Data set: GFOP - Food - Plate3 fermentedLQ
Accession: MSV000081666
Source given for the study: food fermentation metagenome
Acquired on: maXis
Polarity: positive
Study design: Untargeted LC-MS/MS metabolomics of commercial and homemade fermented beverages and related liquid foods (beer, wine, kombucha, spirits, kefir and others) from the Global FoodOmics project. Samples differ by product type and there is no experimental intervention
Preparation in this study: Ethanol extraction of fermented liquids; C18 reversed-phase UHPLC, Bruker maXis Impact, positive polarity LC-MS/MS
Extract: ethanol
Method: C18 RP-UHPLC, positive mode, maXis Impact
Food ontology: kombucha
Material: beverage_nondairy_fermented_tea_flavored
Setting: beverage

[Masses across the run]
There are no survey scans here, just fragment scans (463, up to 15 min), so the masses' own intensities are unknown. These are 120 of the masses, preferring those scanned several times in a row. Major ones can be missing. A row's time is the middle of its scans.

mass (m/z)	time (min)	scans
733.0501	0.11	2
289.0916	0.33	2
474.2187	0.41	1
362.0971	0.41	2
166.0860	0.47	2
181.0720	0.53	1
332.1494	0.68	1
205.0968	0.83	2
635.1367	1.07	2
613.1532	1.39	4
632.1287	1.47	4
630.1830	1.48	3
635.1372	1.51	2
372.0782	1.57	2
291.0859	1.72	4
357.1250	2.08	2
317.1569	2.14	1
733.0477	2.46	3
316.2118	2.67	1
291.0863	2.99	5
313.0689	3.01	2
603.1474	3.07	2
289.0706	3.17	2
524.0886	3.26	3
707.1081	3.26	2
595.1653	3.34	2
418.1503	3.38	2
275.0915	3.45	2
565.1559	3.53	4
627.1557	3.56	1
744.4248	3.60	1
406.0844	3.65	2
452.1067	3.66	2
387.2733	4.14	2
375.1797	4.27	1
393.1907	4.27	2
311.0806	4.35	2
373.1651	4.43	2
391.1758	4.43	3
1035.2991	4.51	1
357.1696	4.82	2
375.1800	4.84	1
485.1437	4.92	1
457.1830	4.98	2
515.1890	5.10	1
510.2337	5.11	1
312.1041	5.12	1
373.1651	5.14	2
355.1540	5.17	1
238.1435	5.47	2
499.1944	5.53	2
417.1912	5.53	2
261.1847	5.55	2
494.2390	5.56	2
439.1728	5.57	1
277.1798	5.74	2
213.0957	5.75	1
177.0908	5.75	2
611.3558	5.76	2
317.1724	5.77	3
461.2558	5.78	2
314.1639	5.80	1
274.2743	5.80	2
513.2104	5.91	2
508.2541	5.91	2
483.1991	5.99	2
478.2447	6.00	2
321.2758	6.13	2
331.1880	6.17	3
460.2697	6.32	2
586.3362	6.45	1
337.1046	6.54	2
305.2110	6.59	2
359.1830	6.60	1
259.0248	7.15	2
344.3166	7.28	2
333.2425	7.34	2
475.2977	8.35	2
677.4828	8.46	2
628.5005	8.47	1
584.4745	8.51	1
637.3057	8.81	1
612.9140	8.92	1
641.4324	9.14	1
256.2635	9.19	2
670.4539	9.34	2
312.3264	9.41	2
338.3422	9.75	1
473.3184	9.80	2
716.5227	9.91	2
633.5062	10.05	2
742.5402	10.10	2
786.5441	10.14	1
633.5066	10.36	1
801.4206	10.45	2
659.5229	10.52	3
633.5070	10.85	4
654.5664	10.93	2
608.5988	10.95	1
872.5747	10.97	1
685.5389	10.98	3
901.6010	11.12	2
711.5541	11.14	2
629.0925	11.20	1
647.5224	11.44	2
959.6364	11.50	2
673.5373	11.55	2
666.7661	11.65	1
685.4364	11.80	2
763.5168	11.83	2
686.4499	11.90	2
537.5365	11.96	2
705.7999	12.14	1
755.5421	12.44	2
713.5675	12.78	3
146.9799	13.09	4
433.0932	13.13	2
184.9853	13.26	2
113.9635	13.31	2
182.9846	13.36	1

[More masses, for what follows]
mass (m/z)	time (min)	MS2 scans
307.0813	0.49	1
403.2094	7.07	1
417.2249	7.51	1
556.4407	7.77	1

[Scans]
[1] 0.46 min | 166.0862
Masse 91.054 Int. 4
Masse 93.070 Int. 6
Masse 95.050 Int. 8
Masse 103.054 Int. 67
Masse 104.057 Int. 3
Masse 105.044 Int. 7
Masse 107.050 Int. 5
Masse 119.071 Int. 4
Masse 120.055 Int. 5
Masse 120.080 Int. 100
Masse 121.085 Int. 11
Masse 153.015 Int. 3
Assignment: C9H11NO2, seen as [M+H]+. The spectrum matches Phenylalanine, NC(Cc1ccccc1)C(=O)O (MSI level 2). (Carboxylic acids and derivatives).
Annotated peaks:
  120.080 = C8H10N+ phenylalanine immonium
  107.050 = C7H7O+ loss of C2H5NO
  103.054 = C8H7+ loss of CH5NO2
  93.070 = C7H9+ (piece *Cc1ccccc1)
  91.054 = C7H7+ benzyl/tropylium

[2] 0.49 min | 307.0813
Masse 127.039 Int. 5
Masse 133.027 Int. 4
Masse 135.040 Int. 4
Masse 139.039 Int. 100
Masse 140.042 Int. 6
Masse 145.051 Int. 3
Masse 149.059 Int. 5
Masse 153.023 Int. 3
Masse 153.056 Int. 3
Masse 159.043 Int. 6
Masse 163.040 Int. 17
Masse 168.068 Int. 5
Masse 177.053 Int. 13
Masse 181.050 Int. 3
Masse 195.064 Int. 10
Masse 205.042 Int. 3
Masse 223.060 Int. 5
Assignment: [M+H]+, C15H14O7, Oc1cc(O)c2c(c1)OC(c1cc(O)c(O)c(O)c1)C(O)C2, Epigallocatechin [level 2].
Annotated peaks:
  223.060 = C11H11O5+ loss of C4H4O2
  195.064 = C10H11O4+
  159.043 = C10H7O2+
  149.059 = C9H9O2+
  139.039 = C7H7O3+
  127.039 = C6H7O3+ (piece *c1cc(O)c(O)c(O)c1)

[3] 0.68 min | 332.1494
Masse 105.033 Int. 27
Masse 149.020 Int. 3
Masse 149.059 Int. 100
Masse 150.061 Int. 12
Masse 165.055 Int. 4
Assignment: Diethylene glycol dibenzoate, O=C(OCCOCCOC(=O)c1ccccc1)c1ccccc1; C18H18O5, [M+NH4]+. No standard was run. Estimated probability 0.97. Likely class: Benzene and substituted derivatives.
Structure candidates for C18H18O5 [M+NH4]+, most likely first:
  Diethylene glycol dibenzoate, O=C(OCCOCCOC(=O)c1ccccc1)c1ccccc1 0.97
  other 0.03
Annotated peaks:
  149.059 = C9H9O2+ (piece *CCOC(=O)c1ccccc1)
  105.033 = C7H5O+ benzoyl

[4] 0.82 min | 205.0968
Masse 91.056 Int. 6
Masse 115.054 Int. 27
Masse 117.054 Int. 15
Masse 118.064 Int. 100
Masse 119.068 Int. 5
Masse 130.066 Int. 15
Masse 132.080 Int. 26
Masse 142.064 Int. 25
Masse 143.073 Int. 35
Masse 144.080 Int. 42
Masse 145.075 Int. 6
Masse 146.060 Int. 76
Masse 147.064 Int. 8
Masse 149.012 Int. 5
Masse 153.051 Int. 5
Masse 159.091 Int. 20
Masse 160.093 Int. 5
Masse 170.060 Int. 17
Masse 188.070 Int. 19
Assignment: Level 2: Tryptophan | C11H12N2O2 | [M+H]+ | NC(Cc1c[nH]c2ccccc12)C(=O)O. Class: Organoheterocyclic compounds > Indoles and derivatives.
Annotated peaks:
  188.070 = C11H10NO2+ loss of NH3
  170.060 = C11H8NO+ loss of H2O + NH3
  159.091 = C10H11N2+ tryptophan immonium
  146.060 = C9H8NO+ loss of C2H5NO
  144.080 = C10H10N+ loss of CH3NO2
  143.073 = C10H9N+•
  142.064 = C10H8N+ loss of CH5NO2
  132.080 = C9H10N+ (piece *Cc1c[nH]c2ccccc12)
  118.064 = C8H8N+ (piece *c1c[nH]c2ccccc12)
  115.054 = C9H7+ loss of C2H6N2O2

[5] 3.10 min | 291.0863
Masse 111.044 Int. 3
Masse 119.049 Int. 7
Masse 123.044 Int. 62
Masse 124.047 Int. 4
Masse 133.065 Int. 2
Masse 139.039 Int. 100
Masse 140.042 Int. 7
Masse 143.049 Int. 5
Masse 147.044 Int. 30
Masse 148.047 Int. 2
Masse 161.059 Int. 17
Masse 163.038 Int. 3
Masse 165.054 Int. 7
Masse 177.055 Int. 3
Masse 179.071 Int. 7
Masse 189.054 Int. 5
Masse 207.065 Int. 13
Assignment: Level 2: epicatechin | C15H14O6 | [M+H]+ | Oc1cc(O)c2c(c1)OC(c1ccc(O)c(O)c1)C(O)C2 Alternative with the same formula: 3`,4,4`,5,7-Pentahydroxyflavan (Oc1cc(O)c2c(c1)OC(c1ccc(O)c(O)c1)CC2O). Compound class: Phenylpropanoids and polyketides > Flavonoids.
Annotated peaks:
  207.065 = C11H11O4+ loss of C4H4O2
  189.054 = C11H9O3+
  179.071 = C10H11O3+
  177.055 = C10H9O3+
  165.054 = C9H9O3+
  163.038 = C9H7O3+
  161.059 = C10H9O2+
  147.044 = C9H7O2+
  143.049 = C10H7O+
  139.039 = C7H7O3+
  133.065 = C9H9O+
  123.044 = C7H7O2+
  119.049 = C8H7O+
  111.044 = C6H7O2+

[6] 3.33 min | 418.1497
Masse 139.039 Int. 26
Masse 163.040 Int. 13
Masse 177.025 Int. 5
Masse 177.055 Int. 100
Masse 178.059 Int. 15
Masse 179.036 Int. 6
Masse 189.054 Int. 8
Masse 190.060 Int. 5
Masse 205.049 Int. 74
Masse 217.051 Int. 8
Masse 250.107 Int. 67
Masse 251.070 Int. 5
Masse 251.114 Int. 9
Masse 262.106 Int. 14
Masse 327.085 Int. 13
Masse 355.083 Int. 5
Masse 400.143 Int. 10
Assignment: [M+H]+, C21H23NO8, CCN1C(=O)CCC1c1c(O)cc(O)c2c1OC(c1cc(O)c(O)c(O)c1)C(O)C2, N-ethyl-2-pyrrolidinone substituted flavan-3-ols (three hydroxy groups on B-ring) [level 2] A positional isomer or stereoisomer could give the same spectrum. Class: Flavonoids.
Annotated peaks:
  250.107 = C13H16NO4+
  205.049 = C11H9O4+
  189.054 = C11H9O3+
  177.055 = C10H9O3+
  139.039 = C7H7O3+

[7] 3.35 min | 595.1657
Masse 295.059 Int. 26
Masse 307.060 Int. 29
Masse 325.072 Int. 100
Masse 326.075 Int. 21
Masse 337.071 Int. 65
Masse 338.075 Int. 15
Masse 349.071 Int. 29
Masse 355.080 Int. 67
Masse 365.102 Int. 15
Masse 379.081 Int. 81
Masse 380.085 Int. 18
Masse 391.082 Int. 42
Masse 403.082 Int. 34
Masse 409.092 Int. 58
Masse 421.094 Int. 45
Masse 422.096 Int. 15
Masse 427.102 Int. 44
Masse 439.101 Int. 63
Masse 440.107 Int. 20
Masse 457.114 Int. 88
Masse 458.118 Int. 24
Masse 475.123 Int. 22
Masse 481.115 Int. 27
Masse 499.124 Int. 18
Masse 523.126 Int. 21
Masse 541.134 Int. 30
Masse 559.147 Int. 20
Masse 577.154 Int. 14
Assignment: Level 2: Vicenin 2 | C27H30O15 | [M+H]+ | O=c1cc(-c2ccc(O)cc2)oc2c(C3OC(CO)C(O)C(O)C3O)c(O)c(C3OC(CO)C(O)C(O)C3O)c(O)c12 Alternative with the same formula: 5,7-dihydroxy-3-(4-hydroxyphenyl)-6,8-bis[3,4,5-trihydroxy-6-(hydroxymethyl)oxan-2-yl]chromen-4-one (O=c1c(-c2ccc(O)cc2)coc2c(C3OC(CO)C(O)C(O)C3O)c(O)c(C3OC(CO)C(O)C(O)C3O)c(O)c12).
Annotated peaks:
  577.154 = C27H29O14+ loss of H2O
  541.134 = C27H25O12+ loss of 3 H2O
  499.124 = C25H23O11+
  481.115 = C18H25O15+
  475.123 = C23H23O11+
  457.114 = C23H21O10+
  427.102 = C22H19O9+
  365.102 = C21H17O6+
  355.080 = C19H15O7+
  337.071 = C19H13O6+
  307.060 = C18H11O5+
  295.059 = C17H11O5+

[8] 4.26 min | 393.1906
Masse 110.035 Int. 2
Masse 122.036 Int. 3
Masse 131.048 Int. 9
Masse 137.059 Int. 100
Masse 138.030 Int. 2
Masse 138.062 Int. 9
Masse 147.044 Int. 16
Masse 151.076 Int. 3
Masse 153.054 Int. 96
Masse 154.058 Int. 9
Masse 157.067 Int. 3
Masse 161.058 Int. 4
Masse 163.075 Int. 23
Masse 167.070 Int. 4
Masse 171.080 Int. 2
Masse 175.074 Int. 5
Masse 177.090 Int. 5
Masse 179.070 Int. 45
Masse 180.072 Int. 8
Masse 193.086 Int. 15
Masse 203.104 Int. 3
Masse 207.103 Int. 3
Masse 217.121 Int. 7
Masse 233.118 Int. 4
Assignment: [M+H]+ of C21H28O7; best candidate, uncertain: COc1cc(CCC(O)CC(O)CCc2cc(O)c(O)c(OC)c2)ccc1O. Estimated probability 0.56. Likely class: Diarylheptanoids.
Structure candidates for C21H28O7 [M+H]+, most likely first:
  COc1cc(CCC(O)CC(O)CCc2cc(O)c(O)c(OC)c2)ccc1O 0.56
  COc1ccc(CCC(O)CC(O)CCc2cc(O)c(O)c(OC)c2)cc1O 0.06
  other 0.38
Annotated peaks:
  217.121 = C14H17O2+
  193.086 = C11H13O3+
  179.070 = C10H11O3+
  177.090 = C11H13O2+
  175.074 = C11H11O2+
  167.070 = C9H11O3+
  163.075 = C10H11O2+
  153.054 = C8H9O3+
  147.044 = C9H7O2+
  137.059 = C8H9O2+
  131.048 = C9H7O+

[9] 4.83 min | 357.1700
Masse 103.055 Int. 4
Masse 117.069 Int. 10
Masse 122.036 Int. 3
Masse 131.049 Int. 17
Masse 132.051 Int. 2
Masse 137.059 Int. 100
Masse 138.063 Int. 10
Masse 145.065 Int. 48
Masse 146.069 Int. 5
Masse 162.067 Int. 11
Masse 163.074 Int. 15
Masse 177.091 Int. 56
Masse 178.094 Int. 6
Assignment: Likely Hexahydrocurcumin, COc1cc(CCC(=O)CC(O)CCc2ccc(O)c(OC)c2)ccc1O (C21H26O6, [M+H-H2O]+). Estimated probability 0.72. Likely class: Diarylheptanoids.
Structure candidates, most likely first:
  Hexahydrocurcumin, COc1cc(CCC(=O)CC(O)CCc2ccc(O)c(OC)c2)ccc1O as [M+H-H2O]+ 0.72
  Gingerenone A, COc1cc(CCC=CC(=O)CCc2ccc(O)c(OC)c2)ccc1O as [M+H]+ 0.04
  other 0.24
Annotated peaks:
  177.091 = C11H13O2+
  163.074 = C10H11O2+
  162.067 = C10H10O2+•
  145.065 = C10H9O+
  137.059 = C8H9O2+ (piece *Cc1ccc(O)c(OC)c1)
  131.049 = C9H7O+
  117.069 = C9H9+

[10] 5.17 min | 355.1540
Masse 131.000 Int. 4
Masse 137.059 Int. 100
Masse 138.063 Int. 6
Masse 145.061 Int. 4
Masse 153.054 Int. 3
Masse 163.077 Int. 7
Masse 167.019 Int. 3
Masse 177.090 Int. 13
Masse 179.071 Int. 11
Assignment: [M+H-H2O]+ of C21H24O6; best candidate, uncertain: Tetrahydrocurcumin, COc1cc(CCC(=O)CC(=O)CCc2ccc(O)c(OC)c2)ccc1O. Estimated probability 0.63.
Structure candidates for C21H24O6 [M+H-H2O]+, most likely first:
  Tetrahydrocurcumin, COc1cc(CCC(=O)CC(=O)CCc2ccc(O)c(OC)c2)ccc1O 0.63
  1,7-bis(3-hydroxy-4-methoxyphenyl)heptane-3,5-dione, COc1ccc(CCC(=O)CC(=O)CCc2ccc(OC)c(O)c2)cc1O 0.11
  COc1ccc(CCC(=O)CC(=O)CCc2ccc(O)c(OC)c2)cc1O 0.11
  COc1cc(CCC(=O)CC(=O)CCc2ccc(O)c(CO)c2)ccc1O 0.04
  other 0.11
Annotated peaks:
  177.090 = C11H13O2+
  137.059 = C8H9O2+

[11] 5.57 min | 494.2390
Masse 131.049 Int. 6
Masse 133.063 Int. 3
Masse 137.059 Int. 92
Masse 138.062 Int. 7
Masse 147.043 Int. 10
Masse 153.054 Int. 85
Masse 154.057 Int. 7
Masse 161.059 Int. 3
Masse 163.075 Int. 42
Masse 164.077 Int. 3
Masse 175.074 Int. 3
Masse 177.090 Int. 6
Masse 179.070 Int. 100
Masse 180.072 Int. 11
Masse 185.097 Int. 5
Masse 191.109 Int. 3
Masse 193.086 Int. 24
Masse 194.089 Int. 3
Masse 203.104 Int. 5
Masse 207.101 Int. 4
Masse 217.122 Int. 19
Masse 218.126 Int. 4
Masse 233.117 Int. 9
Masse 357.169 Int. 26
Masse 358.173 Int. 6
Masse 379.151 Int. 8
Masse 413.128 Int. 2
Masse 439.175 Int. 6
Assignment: [M+NH4]+ of C25H32O9; a weak lead is COc1cc(CCC(CC(CCc2cc(O)c(O)c(OC)c2)OC(C)=O)OC(C)=O)ccc1O or something close to it. Estimated probability 0.52. Likely class: Diarylheptanoids.
Structure candidates for C25H32O9 [M+NH4]+, most likely first:
  COc1cc(CCC(CC(CCc2cc(O)c(O)c(OC)c2)OC(C)=O)OC(C)=O)ccc1O 0.39
  other 0.61
Annotated peaks:
  357.169 = C21H25O5+
  233.117 = C14H17O3+
  217.122 = C14H17O2+
  193.086 = C11H13O3+
  185.097 = C13H13O+
  179.070 = C10H11O3+
  177.090 = C11H13O2+
  163.075 = C10H11O2+
  153.054 = C8H9O3+
  147.043 = C9H7O2+
  137.059 = C8H9O2+
  131.049 = C9H7O+

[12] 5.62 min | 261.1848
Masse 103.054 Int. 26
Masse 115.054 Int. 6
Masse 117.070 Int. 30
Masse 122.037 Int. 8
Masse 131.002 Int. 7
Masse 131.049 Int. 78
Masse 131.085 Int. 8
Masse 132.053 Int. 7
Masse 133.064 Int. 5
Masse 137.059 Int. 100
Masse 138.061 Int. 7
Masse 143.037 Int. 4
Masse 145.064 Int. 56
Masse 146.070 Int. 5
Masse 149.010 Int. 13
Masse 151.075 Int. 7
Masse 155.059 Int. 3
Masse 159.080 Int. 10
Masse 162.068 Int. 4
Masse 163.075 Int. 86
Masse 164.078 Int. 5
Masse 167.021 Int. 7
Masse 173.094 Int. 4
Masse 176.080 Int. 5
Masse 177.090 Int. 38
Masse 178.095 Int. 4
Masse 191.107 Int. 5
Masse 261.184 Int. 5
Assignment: [M+H-H2O]+ of C17H26O3; best candidate, uncertain: Paradol, CCCCCCCC(=O)CCc1ccc(O)c(OC)c1. Estimated probability 0.67. Likely class: Phenols.
Structure candidates for C17H26O3 [M+H-H2O]+, most likely first:
  Paradol, CCCCCCCC(=O)CCc1ccc(O)c(OC)c1 0.67
  other 0.33
Annotated peaks:
  261.184 = C17H25O2+ (precursor)
  191.107 = C12H15O2+ loss of C5H10
  177.090 = C11H13O2+ loss of C6H12
  163.075 = C10H11O2+ loss of C7H14
  159.080 = C11H11O+
  151.075 = C9H11O2+
  145.064 = C10H9O+
  137.059 = C8H9O2+
  133.064 = C9H9O+
  131.085 = C10H11+
  131.049 = C9H7O+
  117.070 = C9H9+
  115.054 = C9H7+
  103.054 = C8H7+

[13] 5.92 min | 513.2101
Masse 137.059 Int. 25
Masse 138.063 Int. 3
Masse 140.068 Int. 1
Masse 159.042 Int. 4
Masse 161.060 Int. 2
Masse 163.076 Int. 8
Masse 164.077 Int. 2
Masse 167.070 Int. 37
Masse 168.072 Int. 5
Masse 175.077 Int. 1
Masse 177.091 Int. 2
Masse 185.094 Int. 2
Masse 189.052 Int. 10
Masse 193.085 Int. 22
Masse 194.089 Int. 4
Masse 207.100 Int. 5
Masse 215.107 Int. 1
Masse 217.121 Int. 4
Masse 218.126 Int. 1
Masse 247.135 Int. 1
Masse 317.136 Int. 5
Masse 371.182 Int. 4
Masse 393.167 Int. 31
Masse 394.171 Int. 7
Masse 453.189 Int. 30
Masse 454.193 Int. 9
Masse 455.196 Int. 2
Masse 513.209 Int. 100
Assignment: [M+Na]+ of C26H34O9; best candidate, uncertain: COc1cc(CCC(CC(CCc2cc(OC)c(O)c(OC)c2)OC(C)=O)OC(C)=O)ccc1O. Estimated probability 0.65.
Structure candidates for C26H34O9 [M+Na]+, most likely first:
  COc1cc(CCC(CC(CCc2cc(OC)c(O)c(OC)c2)OC(C)=O)OC(C)=O)ccc1O 0.65
  other 0.35
Annotated peaks:
  513.209 = C26H34NaO9+ (precursor)
  371.182 = C20H28NaO5+
  317.136 = C16H22NaO5+
  217.121 = C14H17O2+
  207.100 = C12H15O3+
  193.085 = C11H13O3+
  189.052 = C9H10NaO3+
  185.094 = C11H14NaO+
  177.091 = C11H13O2+
  167.070 = C9H11O3+
  163.076 = C10H11O2+
  161.060 = C10H9O2+
  159.042 = C8H8NaO2+
  137.059 = C8H9O2+

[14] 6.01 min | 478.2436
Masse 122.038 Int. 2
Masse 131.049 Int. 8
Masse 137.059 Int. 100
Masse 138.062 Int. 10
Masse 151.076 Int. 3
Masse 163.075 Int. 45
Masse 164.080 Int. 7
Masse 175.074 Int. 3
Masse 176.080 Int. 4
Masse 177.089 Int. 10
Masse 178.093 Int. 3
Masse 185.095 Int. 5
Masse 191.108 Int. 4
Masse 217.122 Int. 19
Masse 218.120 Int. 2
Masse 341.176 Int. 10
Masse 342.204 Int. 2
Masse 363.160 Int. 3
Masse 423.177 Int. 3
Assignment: [M+NH4]+ of C25H32O8; best candidate, uncertain: Diacetoxy-1,7-bis-(4-hydroxy-3-methoxy-phenyl)heptane, COc1cc(CCC(CC(CCc2ccc(O)c(OC)c2)OC(C)=O)OC(C)=O)ccc1O. Estimated probability 0.60.
Structure candidates for C25H32O8 [M+NH4]+, most likely first:
  Diacetoxy-1,7-bis-(4-hydroxy-3-methoxy-phenyl)heptane, COc1cc(CCC(CC(CCc2ccc(O)c(OC)c2)OC(C)=O)OC(C)=O)ccc1O 0.60
  other 0.40
Annotated peaks:
  341.176 = C24H23NO+•
  217.122 = C14H17O2+
  185.095 = C13H13O+
  163.075 = C10H11O2+
  137.059 = C8H9O2+
  131.049 = C9H7O+

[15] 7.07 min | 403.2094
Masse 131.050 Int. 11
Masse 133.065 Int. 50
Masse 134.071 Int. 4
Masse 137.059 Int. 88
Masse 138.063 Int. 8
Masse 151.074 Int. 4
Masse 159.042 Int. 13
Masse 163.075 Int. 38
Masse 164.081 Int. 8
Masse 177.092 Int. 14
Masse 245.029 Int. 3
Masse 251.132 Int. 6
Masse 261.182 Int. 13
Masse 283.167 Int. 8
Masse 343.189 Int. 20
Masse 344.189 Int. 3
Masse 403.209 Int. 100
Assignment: [M+Na]+ of C21H32O6; probably Diacetoxy-6-gingerdiol, CCCCCC(CC(CCc1ccc(O)c(OC)c1)OC(C)=O)OC(C)=O or a near isomer. Estimated probability 0.76. Likely class: Fatty Acyls.
Annotated peaks:
  403.209 = C21H32NaO6+ (precursor)
  261.182 = C15H26NaO2+
  163.075 = C10H11O2+
  159.042 = C8H8NaO2+
  137.059 = C8H9O2+
  133.065 = C9H9O+

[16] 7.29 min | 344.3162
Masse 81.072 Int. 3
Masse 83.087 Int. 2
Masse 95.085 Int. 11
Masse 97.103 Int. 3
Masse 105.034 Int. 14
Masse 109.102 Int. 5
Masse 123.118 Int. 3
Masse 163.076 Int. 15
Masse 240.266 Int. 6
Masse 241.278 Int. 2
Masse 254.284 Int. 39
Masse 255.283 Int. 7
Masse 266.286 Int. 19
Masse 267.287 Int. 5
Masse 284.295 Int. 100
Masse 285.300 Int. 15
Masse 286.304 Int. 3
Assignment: Tentatively the lipid Cer 20:0;O2 (C20H41NO3, [M+H]+). Estimated probability 0.62.
Annotated peaks:
  284.295 = C18H38NO+ loss of C2H4O2
  254.284 = C17H36N+ loss of C3H6O3
  109.102 = C8H13+
  95.085 = C7H11+

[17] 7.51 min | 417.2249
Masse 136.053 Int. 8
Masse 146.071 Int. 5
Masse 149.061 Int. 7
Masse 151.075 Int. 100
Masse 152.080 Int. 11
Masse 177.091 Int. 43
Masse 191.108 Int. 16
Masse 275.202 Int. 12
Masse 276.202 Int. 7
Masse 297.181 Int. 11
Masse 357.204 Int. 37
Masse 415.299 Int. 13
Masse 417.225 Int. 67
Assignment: [M+Na]+ of C22H34O6; probably CCCCCC(CC(CCc1ccc(OC)c(OC)c1)OC(C)=O)OC(C)=O or a near isomer. Estimated probability 0.72.
Annotated peaks:
  417.225 = C22H34NaO6+ (precursor)
  357.204 = C20H30NaO4+ loss of C2H4O2
  297.181 = C18H26NaO2+
  177.091 = C11H13O2+
  151.075 = C9H11O2+

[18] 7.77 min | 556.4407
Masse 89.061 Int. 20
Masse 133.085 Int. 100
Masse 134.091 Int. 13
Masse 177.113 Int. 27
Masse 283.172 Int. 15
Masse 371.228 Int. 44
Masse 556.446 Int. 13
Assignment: [M+NH4]+ of C28H58O9; a weak lead is Octaethylene glycol monododecyl ether, CCCCCCCCCCCCOCCOCCOCCOCCOCCOCCOCCOCCO or something close to it. Estimated probability 0.67. Likely class: Organooxygen compounds. A better scan would help confirm this.
Annotated peaks:
  556.446 = C28H62NO9+ (precursor)
  371.228 = C16H35O9+
  133.085 = C6H13O3+

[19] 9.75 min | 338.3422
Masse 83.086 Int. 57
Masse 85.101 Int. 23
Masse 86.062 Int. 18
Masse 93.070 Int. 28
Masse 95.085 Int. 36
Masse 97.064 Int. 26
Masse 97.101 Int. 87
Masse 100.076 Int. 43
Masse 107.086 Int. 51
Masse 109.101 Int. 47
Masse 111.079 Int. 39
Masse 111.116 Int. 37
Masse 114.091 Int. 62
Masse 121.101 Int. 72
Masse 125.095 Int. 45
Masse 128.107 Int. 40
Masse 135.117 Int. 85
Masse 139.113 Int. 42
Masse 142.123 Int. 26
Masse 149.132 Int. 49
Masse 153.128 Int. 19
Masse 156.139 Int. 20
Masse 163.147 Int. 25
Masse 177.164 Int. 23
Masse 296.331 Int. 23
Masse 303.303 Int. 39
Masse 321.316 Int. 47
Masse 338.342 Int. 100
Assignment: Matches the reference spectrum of FA 22:1 amide: C22H43NO, ion [M+H]+. (fatty acid amide).
Annotated peaks:
  338.342 = C22H44NO+ (precursor)
  303.303 = C22H39+ loss of H2O + NH3
  177.164 = C13H21+
  153.128 = C10H17O+
  149.132 = C11H17+
  142.123 = C8H16NO+
  135.117 = C10H15+
  128.107 = C7H14NO+
  125.095 = C8H13O+
  121.101 = C9H13+
  114.091 = C6H12NO+
  111.116 = C8H15+
  109.101 = C8H13+
  107.086 = C8H11+
  100.076 = C5H10NO+
  97.101 = C7H13+
  97.064 = C6H9O+
  95.085 = C7H11+
  93.070 = C7H9+
  85.101 = C6H13+
  83.086 = C6H11+

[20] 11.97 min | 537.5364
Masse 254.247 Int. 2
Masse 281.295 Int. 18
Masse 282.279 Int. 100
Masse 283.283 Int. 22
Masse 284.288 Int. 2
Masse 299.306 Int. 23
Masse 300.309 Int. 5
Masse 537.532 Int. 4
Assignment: [M+H]+ of C34H68N2O2; a weak lead is N-[2-(hexadecanoylamino)ethyl]hexadecanamide, CCCCCCCCCCCCCCCC(=O)NCCNC(=O)CCCCCCCCCCCCCCC or something close to it. Estimated probability 0.68. Likely class: Fatty Acyls.
Annotated peaks:
  537.532 = C34H69N2O2+ (precursor)
  299.306 = C18H39N2O+
  282.279 = C18H36NO+
  281.295 = C18H37N2+

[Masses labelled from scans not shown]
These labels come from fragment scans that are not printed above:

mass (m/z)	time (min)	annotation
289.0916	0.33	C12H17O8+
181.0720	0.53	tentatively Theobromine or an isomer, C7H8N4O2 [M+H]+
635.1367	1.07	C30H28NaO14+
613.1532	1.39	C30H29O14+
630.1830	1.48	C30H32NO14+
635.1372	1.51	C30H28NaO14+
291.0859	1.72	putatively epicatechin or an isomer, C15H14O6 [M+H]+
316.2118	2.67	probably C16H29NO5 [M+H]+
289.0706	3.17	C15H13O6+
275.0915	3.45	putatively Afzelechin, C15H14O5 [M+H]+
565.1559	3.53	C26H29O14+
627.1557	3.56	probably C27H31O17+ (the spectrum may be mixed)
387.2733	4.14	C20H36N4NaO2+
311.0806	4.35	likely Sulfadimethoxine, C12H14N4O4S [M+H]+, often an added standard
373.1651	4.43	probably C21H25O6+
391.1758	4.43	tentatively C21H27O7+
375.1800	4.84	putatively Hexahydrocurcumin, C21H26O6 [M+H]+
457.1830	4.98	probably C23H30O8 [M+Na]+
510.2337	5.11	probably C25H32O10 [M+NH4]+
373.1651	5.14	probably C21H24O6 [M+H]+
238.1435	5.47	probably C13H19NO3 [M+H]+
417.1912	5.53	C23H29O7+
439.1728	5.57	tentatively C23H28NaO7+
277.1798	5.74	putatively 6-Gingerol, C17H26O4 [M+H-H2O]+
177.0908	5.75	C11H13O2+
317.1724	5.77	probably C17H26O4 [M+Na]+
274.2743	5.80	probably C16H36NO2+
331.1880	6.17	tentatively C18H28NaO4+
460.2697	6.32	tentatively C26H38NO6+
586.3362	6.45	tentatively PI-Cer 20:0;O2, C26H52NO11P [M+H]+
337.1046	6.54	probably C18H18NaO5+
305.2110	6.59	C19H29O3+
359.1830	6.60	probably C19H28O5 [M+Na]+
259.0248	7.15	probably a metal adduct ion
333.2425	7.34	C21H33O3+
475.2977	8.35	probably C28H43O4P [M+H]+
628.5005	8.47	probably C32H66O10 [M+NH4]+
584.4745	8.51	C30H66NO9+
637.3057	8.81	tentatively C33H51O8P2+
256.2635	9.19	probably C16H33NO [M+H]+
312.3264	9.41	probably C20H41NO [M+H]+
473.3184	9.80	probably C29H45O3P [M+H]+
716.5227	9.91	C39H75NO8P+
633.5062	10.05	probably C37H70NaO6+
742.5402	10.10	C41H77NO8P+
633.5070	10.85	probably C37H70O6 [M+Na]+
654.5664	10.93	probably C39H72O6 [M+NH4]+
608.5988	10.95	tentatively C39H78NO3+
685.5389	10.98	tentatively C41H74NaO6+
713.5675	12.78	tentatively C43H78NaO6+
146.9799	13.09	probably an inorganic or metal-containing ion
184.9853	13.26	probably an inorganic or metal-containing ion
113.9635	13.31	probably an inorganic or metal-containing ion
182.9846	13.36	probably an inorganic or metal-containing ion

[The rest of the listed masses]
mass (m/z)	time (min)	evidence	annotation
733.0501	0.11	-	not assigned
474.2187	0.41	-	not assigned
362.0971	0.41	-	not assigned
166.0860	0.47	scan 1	putatively Phenylalanine, C9H11NO2 [M+H]+
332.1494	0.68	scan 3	Diethylene glycol dibenzoate, C18H18O5 [M+NH4]+, usually a lab contaminant
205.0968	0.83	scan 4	putatively Tryptophan, C11H12N2O2 [M+H]+
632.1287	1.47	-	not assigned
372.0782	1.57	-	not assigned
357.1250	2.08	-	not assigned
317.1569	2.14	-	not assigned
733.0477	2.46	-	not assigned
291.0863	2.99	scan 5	putatively epicatechin or an isomer, C15H14O6 [M+H]+
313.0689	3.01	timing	probably [M+Na]+ of the molecule that gives 291.0863 (putatively epicatechin or an isomer)
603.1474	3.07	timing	probably [2M+Na]+ of the molecule that gives 291.0863 (putatively epicatechin or an isomer)
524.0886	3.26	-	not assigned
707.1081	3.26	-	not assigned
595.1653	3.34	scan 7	putatively Vicenin 2 or an isomer, C27H30O15 [M+H]+
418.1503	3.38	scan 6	putatively N-ethyl-2-pyrrolidinone substituted flavan-3-ols (three hydroxy groups on B-ring), C21H23NO8 [M+H]+
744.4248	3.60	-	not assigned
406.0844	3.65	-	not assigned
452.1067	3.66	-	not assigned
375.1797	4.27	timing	probably [M+H-H2O]+ of the molecule that gives 393.1907 (tentatively COc1cc(CCC(O)CC(O)CCc2cc(O)c(O)c(OC)c2)ccc1O)
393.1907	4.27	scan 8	tentatively COc1cc(CCC(O)CC(O)CCc2cc(O)c(O)c(OC)c2)ccc1O, C21H28O7 [M+H]+
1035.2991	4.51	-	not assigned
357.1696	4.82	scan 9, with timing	probably [M+H-H2O]+ of the molecule that gives 375.1800 (putatively Hexahydrocurcumin)
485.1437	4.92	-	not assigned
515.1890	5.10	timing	probably [M+Na]+ of the molecule that gives 510.2337 (C25H32O10)
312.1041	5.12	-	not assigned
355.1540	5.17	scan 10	tentatively Tetrahydrocurcumin, C21H24O6 [M+H-H2O]+
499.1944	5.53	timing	probably [M+Na]+ of the molecule that gives 494.2390 (C25H32O9)
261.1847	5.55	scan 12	tentatively Paradol, C17H26O3 [M+H-H2O]+
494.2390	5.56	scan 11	tentatively COc1cc(CCC(CC(CCc2cc(O)c(O)c(OC)c2)OC(C)=O)OC(C)=O)ccc1O or an isomer, C25H32O9 [M+NH4]+
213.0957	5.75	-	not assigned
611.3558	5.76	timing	probably [2M+Na]+ of the molecule that gives 277.1798 (putatively 6-Gingerol)
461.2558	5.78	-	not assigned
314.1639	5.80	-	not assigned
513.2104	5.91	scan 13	tentatively COc1cc(CCC(CC(CCc2cc(OC)c(O)c(OC)c2)OC(C)=O)OC(C)=O)ccc1O, C26H34O9 [M+Na]+
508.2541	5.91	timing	probably [M+NH4]+ of the molecule that gives 513.2104 (C26H34O9)
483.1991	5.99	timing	probably [M+Na]+ of the molecule that gives 478.2447 (C25H32O8)
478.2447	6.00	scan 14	tentatively Diacetoxy-1,7-bis-(4-hydroxy-3-methoxy-phenyl)heptane, C25H32O8 [M+NH4]+
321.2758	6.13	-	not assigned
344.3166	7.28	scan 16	tentatively Cer 20:0;O2, C20H41NO3 [M+H]+
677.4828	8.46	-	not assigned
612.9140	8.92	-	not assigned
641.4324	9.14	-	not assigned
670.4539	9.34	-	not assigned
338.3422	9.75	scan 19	putatively FA 22:1 amide, C22H43NO [M+H]+, usually a lab contaminant
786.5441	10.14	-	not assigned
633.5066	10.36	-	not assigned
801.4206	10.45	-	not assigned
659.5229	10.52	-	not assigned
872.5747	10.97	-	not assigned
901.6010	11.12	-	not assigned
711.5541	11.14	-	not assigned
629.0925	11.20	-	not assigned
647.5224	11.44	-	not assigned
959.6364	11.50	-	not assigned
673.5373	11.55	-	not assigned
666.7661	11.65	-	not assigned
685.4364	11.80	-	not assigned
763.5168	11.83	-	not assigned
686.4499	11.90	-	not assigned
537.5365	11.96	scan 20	tentatively N-[2-(hexadecanoylamino)ethyl]hexadecanamide or an isomer, C34H68N2O2 [M+H]+, usually a lab contaminant
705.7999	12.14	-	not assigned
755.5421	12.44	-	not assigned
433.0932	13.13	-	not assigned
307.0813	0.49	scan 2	putatively Epigallocatechin, C15H14O7 [M+H]+
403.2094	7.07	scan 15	likely Diacetoxy-6-gingerdiol or an isomer, C21H32O6 [M+Na]+
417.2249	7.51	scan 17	likely CCCCCC(CC(CCc1ccc(OC)c(OC)c1)OC(C)=O)OC(C)=O or an isomer, C22H34O6 [M+Na]+
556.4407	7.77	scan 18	tentatively Octaethylene glycol monododecyl ether or an isomer, C28H58O9 [M+NH4]+, usually a lab contaminant

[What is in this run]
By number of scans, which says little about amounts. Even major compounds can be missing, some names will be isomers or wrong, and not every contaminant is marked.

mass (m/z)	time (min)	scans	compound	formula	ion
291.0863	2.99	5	putatively epicatechin or an isomer	C15H14O6	[M+H]+
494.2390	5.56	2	tentatively COc1cc(CCC(CC(CCc2cc(O)c(O)c(OC)c2)OC(C)=O)OC(C)=O)ccc1O or an isomer	C25H32O9	[M+NH4]+
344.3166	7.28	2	tentatively Cer 20:0;O2	C20H41NO3	[M+H]+
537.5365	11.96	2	tentatively N-[2-(hexadecanoylamino)ethyl]hexadecanamide or an isomer, usually a lab contaminant	C34H68N2O2	[M+H]+
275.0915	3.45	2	putatively Afzelechin	C15H14O5	[M+H]+
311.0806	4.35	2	likely Sulfadimethoxine, often an added standard	C12H14N4O4S	[M+H]+
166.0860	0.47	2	putatively Phenylalanine	C9H11NO2	[M+H]+
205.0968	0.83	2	putatively Tryptophan	C11H12N2O2	[M+H]+
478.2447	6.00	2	tentatively Diacetoxy-1,7-bis-(4-hydroxy-3-methoxy-phenyl)heptane	C25H32O8	[M+NH4]+
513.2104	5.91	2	tentatively COc1cc(CCC(CC(CCc2cc(OC)c(O)c(OC)c2)OC(C)=O)OC(C)=O)ccc1O	C26H34O9	[M+Na]+
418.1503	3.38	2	putatively N-ethyl-2-pyrrolidinone substituted flavan-3-ols (three hydroxy groups on B-ring)	C21H23NO8	[M+H]+
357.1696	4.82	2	putatively Hexahydrocurcumin	C21H26O6	probably [M+H-H2O]+
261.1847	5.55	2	tentatively Paradol	C17H26O3	[M+H-H2O]+
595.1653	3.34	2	putatively Vicenin 2 or an isomer	C27H30O15	[M+H]+
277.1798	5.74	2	putatively 6-Gingerol	C17H26O4	[M+H-H2O]+
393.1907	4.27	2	tentatively COc1cc(CCC(O)CC(O)CCc2cc(O)c(O)c(OC)c2)ccc1O	C21H28O7	[M+H]+
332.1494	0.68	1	Diethylene glycol dibenzoate, usually a lab contaminant	C18H18O5	[M+NH4]+
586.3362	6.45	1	tentatively PI-Cer 20:0;O2	C26H52NO11P	[M+H]+
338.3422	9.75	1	putatively FA 22:1 amide, usually a lab contaminant	C22H43NO	[M+H]+
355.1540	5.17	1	tentatively Tetrahydrocurcumin	C21H24O6	[M+H-H2O]+
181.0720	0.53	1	tentatively Theobromine or an isomer	C7H8N4O2	[M+H]+
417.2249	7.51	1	likely CCCCCC(CC(CCc1ccc(OC)c(OC)c1)OC(C)=O)OC(C)=O or an isomer	C22H34O6	[M+Na]+
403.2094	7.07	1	likely Diacetoxy-6-gingerdiol or an isomer	C21H32O6	[M+Na]+
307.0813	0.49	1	putatively Epigallocatechin	C15H14O7	[M+H]+
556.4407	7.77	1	tentatively Octaethylene glycol monododecyl ether or an isomer, usually a lab contaminant	C28H58O9	[M+NH4]+